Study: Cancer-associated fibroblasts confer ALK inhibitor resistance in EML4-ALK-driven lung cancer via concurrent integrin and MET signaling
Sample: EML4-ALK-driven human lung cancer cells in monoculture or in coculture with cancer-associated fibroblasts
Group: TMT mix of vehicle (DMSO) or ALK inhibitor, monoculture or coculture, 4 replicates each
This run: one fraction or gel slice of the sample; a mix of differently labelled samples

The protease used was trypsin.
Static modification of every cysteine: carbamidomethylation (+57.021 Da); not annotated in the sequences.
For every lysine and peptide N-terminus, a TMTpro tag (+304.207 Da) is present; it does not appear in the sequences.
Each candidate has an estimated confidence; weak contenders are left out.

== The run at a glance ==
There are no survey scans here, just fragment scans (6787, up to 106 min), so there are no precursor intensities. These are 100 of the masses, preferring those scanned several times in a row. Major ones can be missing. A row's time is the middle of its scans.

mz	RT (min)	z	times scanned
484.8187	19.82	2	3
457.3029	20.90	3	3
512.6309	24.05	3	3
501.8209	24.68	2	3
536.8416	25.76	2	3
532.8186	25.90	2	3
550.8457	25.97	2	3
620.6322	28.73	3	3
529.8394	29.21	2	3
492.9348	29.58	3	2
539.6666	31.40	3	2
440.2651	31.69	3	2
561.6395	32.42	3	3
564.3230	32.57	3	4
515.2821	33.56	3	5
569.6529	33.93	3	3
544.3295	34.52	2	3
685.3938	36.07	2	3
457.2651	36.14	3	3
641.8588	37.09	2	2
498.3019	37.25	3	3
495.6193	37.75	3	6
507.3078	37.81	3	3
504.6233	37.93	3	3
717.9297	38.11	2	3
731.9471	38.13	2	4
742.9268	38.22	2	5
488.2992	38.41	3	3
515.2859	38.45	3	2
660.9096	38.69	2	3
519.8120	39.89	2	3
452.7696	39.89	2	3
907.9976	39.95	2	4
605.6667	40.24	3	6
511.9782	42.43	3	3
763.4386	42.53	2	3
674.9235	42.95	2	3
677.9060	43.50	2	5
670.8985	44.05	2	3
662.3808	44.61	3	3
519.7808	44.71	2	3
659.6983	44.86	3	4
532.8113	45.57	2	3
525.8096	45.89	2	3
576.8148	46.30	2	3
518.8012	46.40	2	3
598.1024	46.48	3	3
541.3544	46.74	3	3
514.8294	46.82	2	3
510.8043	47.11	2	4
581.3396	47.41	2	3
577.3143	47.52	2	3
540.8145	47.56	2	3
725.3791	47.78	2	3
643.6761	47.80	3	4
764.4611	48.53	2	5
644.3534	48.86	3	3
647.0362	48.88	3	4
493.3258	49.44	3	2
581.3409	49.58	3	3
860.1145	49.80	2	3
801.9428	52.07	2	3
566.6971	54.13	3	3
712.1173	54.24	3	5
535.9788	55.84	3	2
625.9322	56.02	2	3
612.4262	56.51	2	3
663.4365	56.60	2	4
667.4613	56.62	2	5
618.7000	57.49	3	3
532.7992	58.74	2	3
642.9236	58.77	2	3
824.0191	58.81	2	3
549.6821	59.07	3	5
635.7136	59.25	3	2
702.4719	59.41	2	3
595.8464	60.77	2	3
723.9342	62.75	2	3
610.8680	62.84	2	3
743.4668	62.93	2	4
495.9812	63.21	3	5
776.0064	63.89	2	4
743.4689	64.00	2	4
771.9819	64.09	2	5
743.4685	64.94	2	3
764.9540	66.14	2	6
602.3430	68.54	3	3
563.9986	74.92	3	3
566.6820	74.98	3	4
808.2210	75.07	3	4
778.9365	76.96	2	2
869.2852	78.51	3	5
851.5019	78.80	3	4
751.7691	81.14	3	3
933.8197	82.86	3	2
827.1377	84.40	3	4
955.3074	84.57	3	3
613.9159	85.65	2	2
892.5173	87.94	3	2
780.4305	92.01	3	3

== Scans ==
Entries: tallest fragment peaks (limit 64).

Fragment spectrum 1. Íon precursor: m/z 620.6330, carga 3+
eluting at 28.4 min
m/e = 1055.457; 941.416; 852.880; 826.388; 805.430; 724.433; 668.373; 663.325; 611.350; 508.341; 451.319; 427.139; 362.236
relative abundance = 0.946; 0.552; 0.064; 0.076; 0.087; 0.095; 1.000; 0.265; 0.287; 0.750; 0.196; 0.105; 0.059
What it could be:
  GGDEYDNHCGK: 0.99
Source protein: Cation-dependent mannose-6-phosphate receptor (M6PR, P20645)
Fragment assignments: 451.319 [y1]; 508.341 [y2]; 668.373 [y3]; 805.430 [y4]; 362.236 [b1]; 663.325 [b4]; 826.388 [b5]; 941.416 [b6]; 1055.457 [b7]

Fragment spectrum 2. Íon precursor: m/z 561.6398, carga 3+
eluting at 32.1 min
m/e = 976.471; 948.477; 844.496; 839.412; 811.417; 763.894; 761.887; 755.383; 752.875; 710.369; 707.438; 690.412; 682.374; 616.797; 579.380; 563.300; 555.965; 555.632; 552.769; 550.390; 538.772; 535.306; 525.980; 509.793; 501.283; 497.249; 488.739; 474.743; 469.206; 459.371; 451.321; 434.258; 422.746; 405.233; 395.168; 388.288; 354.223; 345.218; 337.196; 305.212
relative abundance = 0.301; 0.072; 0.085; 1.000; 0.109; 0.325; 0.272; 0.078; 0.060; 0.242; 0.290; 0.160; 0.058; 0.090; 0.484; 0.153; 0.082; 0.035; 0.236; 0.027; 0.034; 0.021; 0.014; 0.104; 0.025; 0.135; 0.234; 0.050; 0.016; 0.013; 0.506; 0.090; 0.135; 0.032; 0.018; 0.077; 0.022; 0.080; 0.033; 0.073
What it could be:
  EEFEHQQK: 0.99
Source protein: Heat shock cognate 71 kDa protein (HSPA8, P11142)
Fragment assignments: 451.321 [y1]; 579.380 [y2]; 707.438 [y3]; 354.223 [y3++]; 844.496 [y4]; 434.258 [b1]; 563.300 [b2]; 710.369 [b3]; 839.412 [b4]; 976.471 [b5]; 488.739 [b5++]; 552.769 [b6++]; 616.797 [b7++]; 690.412 [y3-NH3]; 535.306 [a2]; 682.374 [a3]; 811.417 [a4]; 948.477 [a5]; 555.632 [p-H2O+++]; 555.965 [p-NH3+++]; 395.168 [EHQ internal]

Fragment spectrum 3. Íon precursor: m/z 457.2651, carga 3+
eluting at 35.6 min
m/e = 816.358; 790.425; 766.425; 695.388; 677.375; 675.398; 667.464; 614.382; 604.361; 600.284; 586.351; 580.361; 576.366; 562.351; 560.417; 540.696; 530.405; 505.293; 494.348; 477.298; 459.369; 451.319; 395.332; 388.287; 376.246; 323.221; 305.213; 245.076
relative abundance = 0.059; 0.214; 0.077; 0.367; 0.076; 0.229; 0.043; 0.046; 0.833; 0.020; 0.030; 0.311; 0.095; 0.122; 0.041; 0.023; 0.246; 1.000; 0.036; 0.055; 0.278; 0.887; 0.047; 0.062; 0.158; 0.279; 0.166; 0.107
What it could be:
  AEVADEK: 0.99
Source protein: Protein kinase C alpha type (PRKCA, P17252) (or a close relative)
Fragment assignments: 451.319 [y1]; 580.361 [y2]; 695.388 [y3]; 766.425 [y4]; 376.246 [b1]; 505.293 [b2]; 604.361 [b3]; 675.398 [b4]; 790.425 [b5]; 562.351 [y2-H2O]; 677.375 [y3-H2O]; 586.351 [b3-H2O]; 477.298 [a2]; 576.366 [a3]; 245.076 [DE internal]; 305.213 [whole tag]

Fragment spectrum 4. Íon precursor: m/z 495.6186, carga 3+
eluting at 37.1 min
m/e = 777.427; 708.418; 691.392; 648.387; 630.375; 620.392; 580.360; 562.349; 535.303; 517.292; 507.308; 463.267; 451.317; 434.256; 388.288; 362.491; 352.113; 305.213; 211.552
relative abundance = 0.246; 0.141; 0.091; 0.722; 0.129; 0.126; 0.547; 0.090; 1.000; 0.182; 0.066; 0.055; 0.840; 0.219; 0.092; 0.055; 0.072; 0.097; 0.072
What it could be:
  ETIEQEK: 0.99
Source protein: Thymosin beta-4 (TMSB4X, P62328) (or a close relative)
Fragment assignments: 451.317 [y1]; 580.360 [y2]; 708.418 [y3]; 434.256 [b1]; 535.303 [b2]; 648.387 [b3]; 777.427 [b4]; 562.349 [y2-H2O]; 691.392 [y3-NH3]; 517.292 [b2-H2O]; 630.375 [b3-H2O]; 507.308 [a2]; 620.392 [a3]; 305.213 [whole tag]

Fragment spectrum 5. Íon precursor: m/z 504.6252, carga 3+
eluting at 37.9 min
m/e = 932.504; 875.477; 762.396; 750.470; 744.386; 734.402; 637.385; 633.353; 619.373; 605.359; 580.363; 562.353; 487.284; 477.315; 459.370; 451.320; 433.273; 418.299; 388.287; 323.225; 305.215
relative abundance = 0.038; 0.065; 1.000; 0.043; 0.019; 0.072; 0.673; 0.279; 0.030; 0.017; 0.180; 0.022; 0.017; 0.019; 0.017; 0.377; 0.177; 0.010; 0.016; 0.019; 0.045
What it could be:
  QAEEIGEK: 0.99
Source protein: Plectin (PLEC, Q15149)
Fragment assignments: 451.320 [y1]; 580.363 [y2]; 637.385 [y3]; 750.470 [y4]; 433.273 [b1]; 633.353 [b3]; 762.396 [b4]; 875.477 [b5]; 932.504 [b6]; 562.353 [y2-H2O]; 619.373 [y3-H2O]; 487.284 [b2-NH3]; 744.386 [b4-H2O]; 605.359 [a3]; 734.402 [a4]; 305.215 [whole tag]

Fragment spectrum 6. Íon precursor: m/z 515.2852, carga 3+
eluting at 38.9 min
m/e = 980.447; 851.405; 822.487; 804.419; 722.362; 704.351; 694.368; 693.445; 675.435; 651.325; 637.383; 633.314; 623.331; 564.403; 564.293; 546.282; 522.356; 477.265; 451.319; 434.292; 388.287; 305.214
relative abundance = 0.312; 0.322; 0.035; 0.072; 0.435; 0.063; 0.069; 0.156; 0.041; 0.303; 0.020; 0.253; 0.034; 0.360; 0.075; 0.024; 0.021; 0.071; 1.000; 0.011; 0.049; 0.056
What it could be:
  GDSSAEELK: 0.99
Source protein: Large ribosomal subunit protein eL13 (RPL13, P26373)
Fragment assignments: 451.319 [y1]; 564.403 [y2]; 693.445 [y3]; 822.487 [y4]; 477.265 [b2]; 564.293 [b3]; 651.325 [b4]; 722.362 [b5]; 851.405 [b6]; 980.447 [b7]; 434.292 [y1-NH3]; 675.435 [y3-H2O]; 546.282 [b3-H2O]; 633.314 [b4-H2O]; 704.351 [b5-H2O]; 623.331 [a4]; 694.368 [a5]; 305.214 [whole tag]

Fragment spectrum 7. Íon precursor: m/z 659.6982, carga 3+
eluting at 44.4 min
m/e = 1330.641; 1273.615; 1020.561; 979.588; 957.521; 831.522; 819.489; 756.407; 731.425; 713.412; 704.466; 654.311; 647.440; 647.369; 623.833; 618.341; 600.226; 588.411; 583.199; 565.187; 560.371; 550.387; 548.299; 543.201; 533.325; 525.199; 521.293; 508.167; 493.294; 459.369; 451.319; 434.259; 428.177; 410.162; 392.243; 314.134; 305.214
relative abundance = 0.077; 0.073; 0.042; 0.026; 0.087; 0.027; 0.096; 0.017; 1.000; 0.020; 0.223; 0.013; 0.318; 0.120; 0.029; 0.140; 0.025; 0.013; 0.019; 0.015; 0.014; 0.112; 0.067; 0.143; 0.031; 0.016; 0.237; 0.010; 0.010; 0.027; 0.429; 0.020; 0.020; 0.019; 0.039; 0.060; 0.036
What it could be:
  SEPIPESNDGPVK: 0.99
Source protein: Protein disulfide-isomerase A3 (PDIA3, P30101)
Fragment assignments: 451.319 [y1]; 550.387 [y2]; 647.440 [y3]; 704.466 [y4]; 819.489 [y5]; 1020.561 [y7]; 623.833 [y9++]; 392.243 [b1]; 521.293 [b2]; 618.341 [b3]; 731.425 [b4]; 957.521 [b6]; 1273.615 [b9]; 1330.641 [b10]; 713.412 [b4-H2O]; 493.294 [a2]; 314.134 [PES internal]; 428.177 [PESN internal]; 543.201 [PESND internal]; 600.226 [PESNDG internal]; 305.214 [whole tag]

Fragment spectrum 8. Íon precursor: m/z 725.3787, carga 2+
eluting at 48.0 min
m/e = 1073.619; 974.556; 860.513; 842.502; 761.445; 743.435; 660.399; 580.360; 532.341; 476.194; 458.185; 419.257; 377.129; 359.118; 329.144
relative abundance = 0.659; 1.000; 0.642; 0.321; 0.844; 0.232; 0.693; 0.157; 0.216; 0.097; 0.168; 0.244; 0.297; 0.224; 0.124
What it could be:
  NLQTVNVDEN: 0.99
Source protein: Large ribosomal subunit protein eL31 (RPL31, P62899)
Fragment assignments: 377.129 [y3]; 476.194 [y4]; 419.257 [b1]; 532.341 [b2]; 660.399 [b3]; 761.445 [b4]; 860.513 [b5]; 974.556 [b6]; 1073.619 [b7]; 359.118 [y3-H2O]; 458.185 [y4-H2O]; 743.435 [b4-H2O]; 842.502 [b5-H2O]; 329.144 [NVD internal]

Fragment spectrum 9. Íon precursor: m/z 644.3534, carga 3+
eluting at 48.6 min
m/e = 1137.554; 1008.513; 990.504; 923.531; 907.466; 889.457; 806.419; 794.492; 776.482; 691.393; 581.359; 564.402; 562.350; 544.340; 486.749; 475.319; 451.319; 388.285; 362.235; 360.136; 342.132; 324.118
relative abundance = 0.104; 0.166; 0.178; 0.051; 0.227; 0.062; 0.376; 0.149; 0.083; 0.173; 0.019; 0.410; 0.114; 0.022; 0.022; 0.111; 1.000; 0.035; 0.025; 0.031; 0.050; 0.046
What it could be:
  GLSEDTTEETLK: 0.99
Source protein: Nucleolin (NCL, P19338)
Fragment assignments: 451.319 [y1]; 564.402 [y2]; 794.492 [y4]; 923.531 [y5]; 362.235 [b1]; 475.319 [b2]; 562.350 [b3]; 691.393 [b4]; 806.419 [b5]; 907.466 [b6]; 1008.513 [b7]; 1137.554 [b8]; 776.482 [y4-H2O]; 544.340 [b3-H2O]; 889.457 [b6-H2O]; 990.504 [b7-H2O]

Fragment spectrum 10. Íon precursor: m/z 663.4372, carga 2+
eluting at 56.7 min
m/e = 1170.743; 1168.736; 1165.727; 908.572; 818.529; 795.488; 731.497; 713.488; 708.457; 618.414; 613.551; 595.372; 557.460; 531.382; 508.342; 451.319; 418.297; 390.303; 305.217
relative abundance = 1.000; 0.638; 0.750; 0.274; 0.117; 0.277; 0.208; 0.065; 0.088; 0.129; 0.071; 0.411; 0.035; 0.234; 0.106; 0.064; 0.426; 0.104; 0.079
What it could be:
  LLSISGK: 0.65
  ILSLSGK: 0.10
  LLSLSGK: 0.10
  LISISGK: 0.10
Mass alone cannot separate the I and L versions.
Source protein: Nucleophosmin (NPM1, P06748) (or a close relative)
Fragment assignments for the first candidate: 451.319 [y1]; 508.342 [y2]; 595.372 [y3]; 708.457 [y4]; 795.488 [y5]; 908.572 [y6]; 418.297 [b1]; 531.382 [b2]; 618.414 [b3]; 731.497 [b4]; 818.529 [b5]; 713.488 [b4-H2O]; 390.303 [a1]

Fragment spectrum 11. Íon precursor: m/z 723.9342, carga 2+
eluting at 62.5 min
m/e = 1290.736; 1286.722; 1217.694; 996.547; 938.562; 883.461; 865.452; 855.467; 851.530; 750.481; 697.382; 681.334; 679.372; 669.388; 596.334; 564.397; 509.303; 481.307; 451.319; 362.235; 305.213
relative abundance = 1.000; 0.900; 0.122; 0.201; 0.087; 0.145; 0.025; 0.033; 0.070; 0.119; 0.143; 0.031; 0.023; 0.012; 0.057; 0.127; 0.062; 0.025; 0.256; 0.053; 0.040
What it could be:
  GFSTWLK: 0.99
Source protein: Moesin (MSN, P26038)
Fragment assignments: 451.319 [y1]; 564.397 [y2]; 750.481 [y3]; 851.530 [y4]; 938.562 [y5]; 362.235 [b1]; 509.303 [b2]; 596.334 [b3]; 697.382 [b4]; 883.461 [b5]; 996.547 [b6]; 679.372 [b4-H2O]; 865.452 [b5-H2O]; 481.307 [a2]; 669.388 [a4]; 855.467 [a5]; 305.213 [whole tag]

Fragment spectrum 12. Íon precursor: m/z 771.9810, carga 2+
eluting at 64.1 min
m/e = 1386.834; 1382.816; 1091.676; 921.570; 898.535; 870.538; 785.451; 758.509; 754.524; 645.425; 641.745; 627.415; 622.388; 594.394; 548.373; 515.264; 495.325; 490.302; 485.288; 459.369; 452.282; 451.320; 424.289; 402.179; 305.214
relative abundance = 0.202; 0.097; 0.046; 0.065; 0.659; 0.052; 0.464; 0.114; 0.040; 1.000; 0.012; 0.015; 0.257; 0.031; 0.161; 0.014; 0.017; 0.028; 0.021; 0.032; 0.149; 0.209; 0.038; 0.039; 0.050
What it could be:
  FAVYLPPK: 0.99
Source protein: S-formylglutathione hydrolase (ESD, P10768)
Fragment assignments: 451.320 [y1]; 548.373 [y2]; 645.425 [y3]; 758.509 [y4]; 921.570 [y5]; 1091.676 [y7]; 452.282 [b1]; 622.388 [b3]; 785.451 [b4]; 898.535 [b5]; 627.415 [y3-H2O]; 424.289 [a1]; 495.325 [a2]; 594.394 [a3]; 870.538 [a5]; 305.214 [whole tag]

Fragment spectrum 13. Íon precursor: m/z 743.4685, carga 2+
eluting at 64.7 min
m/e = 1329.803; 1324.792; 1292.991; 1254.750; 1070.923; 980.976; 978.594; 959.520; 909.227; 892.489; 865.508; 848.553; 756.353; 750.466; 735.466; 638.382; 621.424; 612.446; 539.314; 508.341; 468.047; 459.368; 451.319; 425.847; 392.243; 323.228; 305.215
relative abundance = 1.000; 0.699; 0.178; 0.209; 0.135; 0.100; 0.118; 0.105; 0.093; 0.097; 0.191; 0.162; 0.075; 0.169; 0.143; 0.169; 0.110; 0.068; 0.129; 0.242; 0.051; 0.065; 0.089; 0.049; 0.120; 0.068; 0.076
What it could be:
  SFVLNLGK: 0.99
Source protein: Galectin-1 (LGALS1, P09382)
Fragment assignments: 451.319 [y1]; 508.341 [y2]; 621.424 [y3]; 735.466 [y4]; 848.553 [y5]; 392.243 [b1]; 539.314 [b2]; 638.382 [b3]; 865.508 [b5]; 978.594 [b6]; 305.215 [whole tag]

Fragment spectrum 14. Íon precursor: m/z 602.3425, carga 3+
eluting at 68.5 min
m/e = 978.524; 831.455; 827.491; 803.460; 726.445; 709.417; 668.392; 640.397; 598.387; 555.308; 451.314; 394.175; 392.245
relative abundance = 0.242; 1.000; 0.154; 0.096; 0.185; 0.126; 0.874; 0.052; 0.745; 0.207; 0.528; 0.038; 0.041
What it could be:
  SYLYFTQFK: 0.99
Source protein: Myeloid-derived growth factor (MYDGF, Q969H8)
Fragment assignments: 451.314 [y1]; 598.387 [y2]; 726.445 [y3]; 827.491 [y4]; 392.245 [b1]; 555.308 [b2]; 668.392 [b3]; 831.455 [b4]; 978.524 [b5]; 709.417 [y3-NH3]; 640.397 [a3]; 803.460 [a4]

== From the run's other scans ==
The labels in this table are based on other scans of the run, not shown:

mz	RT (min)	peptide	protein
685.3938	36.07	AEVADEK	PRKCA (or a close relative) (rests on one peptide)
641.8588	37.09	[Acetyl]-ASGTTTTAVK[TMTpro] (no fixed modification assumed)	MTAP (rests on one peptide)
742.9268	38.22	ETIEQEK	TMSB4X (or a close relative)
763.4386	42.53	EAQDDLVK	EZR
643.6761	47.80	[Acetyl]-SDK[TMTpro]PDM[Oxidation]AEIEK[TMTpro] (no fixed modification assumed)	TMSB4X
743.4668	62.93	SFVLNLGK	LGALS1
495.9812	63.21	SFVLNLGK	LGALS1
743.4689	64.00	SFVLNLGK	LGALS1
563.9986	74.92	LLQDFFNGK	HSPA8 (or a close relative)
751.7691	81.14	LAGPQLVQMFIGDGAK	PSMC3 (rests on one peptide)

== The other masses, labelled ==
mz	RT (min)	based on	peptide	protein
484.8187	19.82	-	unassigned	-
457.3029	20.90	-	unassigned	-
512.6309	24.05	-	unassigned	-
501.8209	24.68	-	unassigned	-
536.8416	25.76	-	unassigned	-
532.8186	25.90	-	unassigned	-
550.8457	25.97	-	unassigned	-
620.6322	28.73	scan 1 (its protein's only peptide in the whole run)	GGDEYDNHCGK	M6PR (rests on one peptide)
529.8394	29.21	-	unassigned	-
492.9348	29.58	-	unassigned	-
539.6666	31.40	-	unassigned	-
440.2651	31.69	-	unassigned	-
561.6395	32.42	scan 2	EEFEHQQK	HSPA8
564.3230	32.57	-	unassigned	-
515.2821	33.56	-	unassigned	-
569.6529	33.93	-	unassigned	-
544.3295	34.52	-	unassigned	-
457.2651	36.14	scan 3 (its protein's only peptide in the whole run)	AEVADEK	PRKCA (or a close relative) (rests on one peptide)
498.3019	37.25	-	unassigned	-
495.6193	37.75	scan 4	ETIEQEK	TMSB4X (or a close relative)
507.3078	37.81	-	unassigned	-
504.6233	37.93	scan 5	QAEEIGEK	PLEC
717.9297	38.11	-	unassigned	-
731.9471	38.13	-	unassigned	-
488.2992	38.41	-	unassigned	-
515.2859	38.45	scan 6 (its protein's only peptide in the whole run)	GDSSAEELK	RPL13 (rests on one peptide)
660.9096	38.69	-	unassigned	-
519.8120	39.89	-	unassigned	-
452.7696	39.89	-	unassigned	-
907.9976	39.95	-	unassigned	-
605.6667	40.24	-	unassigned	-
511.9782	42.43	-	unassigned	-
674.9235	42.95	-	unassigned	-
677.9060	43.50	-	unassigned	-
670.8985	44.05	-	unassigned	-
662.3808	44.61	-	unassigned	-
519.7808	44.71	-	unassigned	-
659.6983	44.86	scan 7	SEPIPESNDGPVK	PDIA3
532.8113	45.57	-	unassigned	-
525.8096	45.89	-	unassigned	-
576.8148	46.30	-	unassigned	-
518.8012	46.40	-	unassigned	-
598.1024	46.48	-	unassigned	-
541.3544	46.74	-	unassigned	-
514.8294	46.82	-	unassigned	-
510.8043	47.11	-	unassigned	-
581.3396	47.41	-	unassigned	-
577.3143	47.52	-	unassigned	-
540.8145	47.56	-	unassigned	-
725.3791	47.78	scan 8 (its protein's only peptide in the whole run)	NLQTVNVDEN	RPL31 (rests on one peptide)
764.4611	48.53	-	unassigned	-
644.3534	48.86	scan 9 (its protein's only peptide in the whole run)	GLSEDTTEETLK	NCL (rests on one peptide)
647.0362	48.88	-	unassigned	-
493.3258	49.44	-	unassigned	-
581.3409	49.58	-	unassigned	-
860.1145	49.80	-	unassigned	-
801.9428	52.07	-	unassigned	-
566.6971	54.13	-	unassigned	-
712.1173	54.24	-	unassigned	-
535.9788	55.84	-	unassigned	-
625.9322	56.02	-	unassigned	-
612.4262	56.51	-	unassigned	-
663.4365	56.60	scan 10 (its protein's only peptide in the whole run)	LLSISGK (I or L uncertain)	NPM1 (or a close relative) (rests on one peptide)
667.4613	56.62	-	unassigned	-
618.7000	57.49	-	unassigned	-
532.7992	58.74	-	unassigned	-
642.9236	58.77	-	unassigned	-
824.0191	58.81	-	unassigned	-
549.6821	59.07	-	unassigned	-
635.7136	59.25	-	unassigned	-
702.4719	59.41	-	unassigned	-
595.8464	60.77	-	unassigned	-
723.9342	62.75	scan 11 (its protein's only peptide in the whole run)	GFSTWLK	MSN (rests on one peptide)
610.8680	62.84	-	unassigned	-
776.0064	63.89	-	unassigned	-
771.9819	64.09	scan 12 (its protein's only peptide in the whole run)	FAVYLPPK	ESD (rests on one peptide)
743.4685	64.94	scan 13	SFVLNLGK	LGALS1
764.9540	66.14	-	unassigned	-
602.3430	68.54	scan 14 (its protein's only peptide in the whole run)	SYLYFTQFK	MYDGF (rests on one peptide)
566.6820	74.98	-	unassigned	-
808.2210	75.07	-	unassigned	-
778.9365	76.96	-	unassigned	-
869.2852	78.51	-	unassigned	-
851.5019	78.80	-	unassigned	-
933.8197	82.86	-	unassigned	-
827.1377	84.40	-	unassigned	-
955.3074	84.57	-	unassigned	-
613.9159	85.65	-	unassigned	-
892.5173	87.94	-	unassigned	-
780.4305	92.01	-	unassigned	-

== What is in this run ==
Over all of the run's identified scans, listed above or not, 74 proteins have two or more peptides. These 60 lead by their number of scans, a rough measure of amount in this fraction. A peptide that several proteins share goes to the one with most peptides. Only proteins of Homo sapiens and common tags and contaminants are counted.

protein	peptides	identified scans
Galectin-1 (LGALS1, P09382)	3	19
Thymosin beta-4 (TMSB4X, P62328)	2	17
Neuroblast differentiation-associated protein AHNAK (AHNAK, Q09666)	9	13
Myristoylated alanine-rich C-kinase substrate (MARCKS, P29966)	4	9
Talin-1 (TLN1, Q9Y490)	3	8
Plectin (PLEC, Q15149)	2	8
Heat shock cognate 71 kDa protein (HSPA8, P11142)	2	8
Myoferlin (MYOF, Q9NZM1)	3	7
Protein disulfide-isomerase A3 (PDIA3, P30101)	2	7
X-ray repair cross-complementing protein 6 (XRCC6, P12956)	3	6
Stress-70 protein, mitochondrial (HSPA9, P38646)	2	6
LIM domain and actin-binding protein 1 (LIMA1, Q9UHB6)	3	5
Myosin-9 (MYH9, P35579)	3	5
V-type proton ATPase subunit E 1 (ATP6V1E1, P36543) (or a close relative)	2	5
Keratin, type II cytoskeletal 8 (KRT8, P05787)	2	5
Heterogeneous nuclear ribonucleoprotein U-like protein 2 (HNRNPUL2, Q1KMD3)	3	4
Glutamine--fructose-6-phosphate aminotransferase [isomerizing] 1 (GFPT1, Q06210)	3	4
Eukaryotic translation initiation factor 4 gamma 3 (EIF4G3, O43432)	3	4
Band 4.1-like protein 2 (EPB41L2, O43491)	2	4
DNA-dependent protein kinase catalytic subunit (PRKDC, P78527)	2	4
Plastin-3 (PLS3, P13797)	2	4
Ezrin (EZR, P15311)	2	4
Signal transducer and activator of transcription 1-alpha/beta (STAT1, P42224)	2	4
Spectrin alpha chain, non-erythrocytic 1 (SPTAN1, Q13813)	2	4
Kinectin (KTN1, Q86UP2)	3	3
Kinesin-1 heavy chain (KIF5B, P33176)	3	3
Microtubule-associated protein 4 (MAP4, P27816)	3	3
Proteasome subunit alpha type-1 (PSMA1, P25786)	2	3
Cytoplasmic dynein 1 heavy chain 1 (DYNC1H1, Q14204)	2	3
CCAAT/enhancer-binding protein zeta (CEBPZ, Q03701)	2	3
E3 SUMO-protein ligase RanBP2 (RANBP2, P49792)	2	3
Very long-chain specific acyl-CoA dehydrogenase, mitochondrial (ACADVL, P49748)	2	3
Microtubule-associated protein 1B (MAP1B, P46821)	2	3
ATP-dependent RNA helicase DHX29 (DHX29, Q7Z478)	2	3
Lupus La protein (SSB, P05455)	2	3
Scaffold attachment factor B1 (SAFB, Q15424)	2	3
Mitochondrial inner membrane m-AAA protease component AFG3L2 (AFG3L2, Q9Y4W6)	2	3
Elongation factor 1-beta (EEF1B2, P24534)	2	3
Nuclear pore complex protein Nup133 (NUP133, Q8WUM0)	2	3
Protein NOXP20 (FAM114A1, Q8IWE2)	2	3
T-complex protein 1 subunit theta (CCT8, P50990)	2	3
Mitochondrial import receptor subunit TOM34 (TOMM34, Q15785)	2	3
Bifunctional glutamate/proline--tRNA ligase (EPRS1, P07814)	2	3
U5 small nuclear ribonucleoprotein 200 kDa helicase (SNRNP200, O75643)	2	3
Importin-5 (IPO5, O00410)	2	2
Phosphatidylinositol-3-phosphatase SAC1 (SACM1L, Q9NTJ5)	2	2
Ras GTPase-activating protein 2 (RASA2, Q15283)	2	2
Sacsin (SACS, Q9NZJ4)	2	2
Armadillo repeat-containing X-linked protein 1 (ARMCX1, Q9P291)	2	2
Golgin subfamily A member 4 (GOLGA4, Q13439)	2	2
Protein mono-ADP-ribosyltransferase PARP4 (PARP4, Q9UKK3)	2	2
Coiled-coil domain-containing protein 9 (CCDC9, Q9Y3X0)	2	2
Catenin delta-1 (CTNND1, O60716)	2	2
DnaJ homolog subfamily C member 3 (DNAJC3, Q13217)	2	2
Dystonin (DST, Q03001)	2	2
DNA-directed RNA polymerase II subunit RPB1 (POLR2A, P24928)	2	2
TP53-binding protein 1 (TP53BP1, Q12888)	2	2
Serine/threonine-protein phosphatase 2A 65 kDa regulatory subunit A beta isoform (PPP2R1B, P30154)	2	2
Copine-3 (CPNE3, O75131)	2	2
Filamin-A (FLNA, P21333)	2	2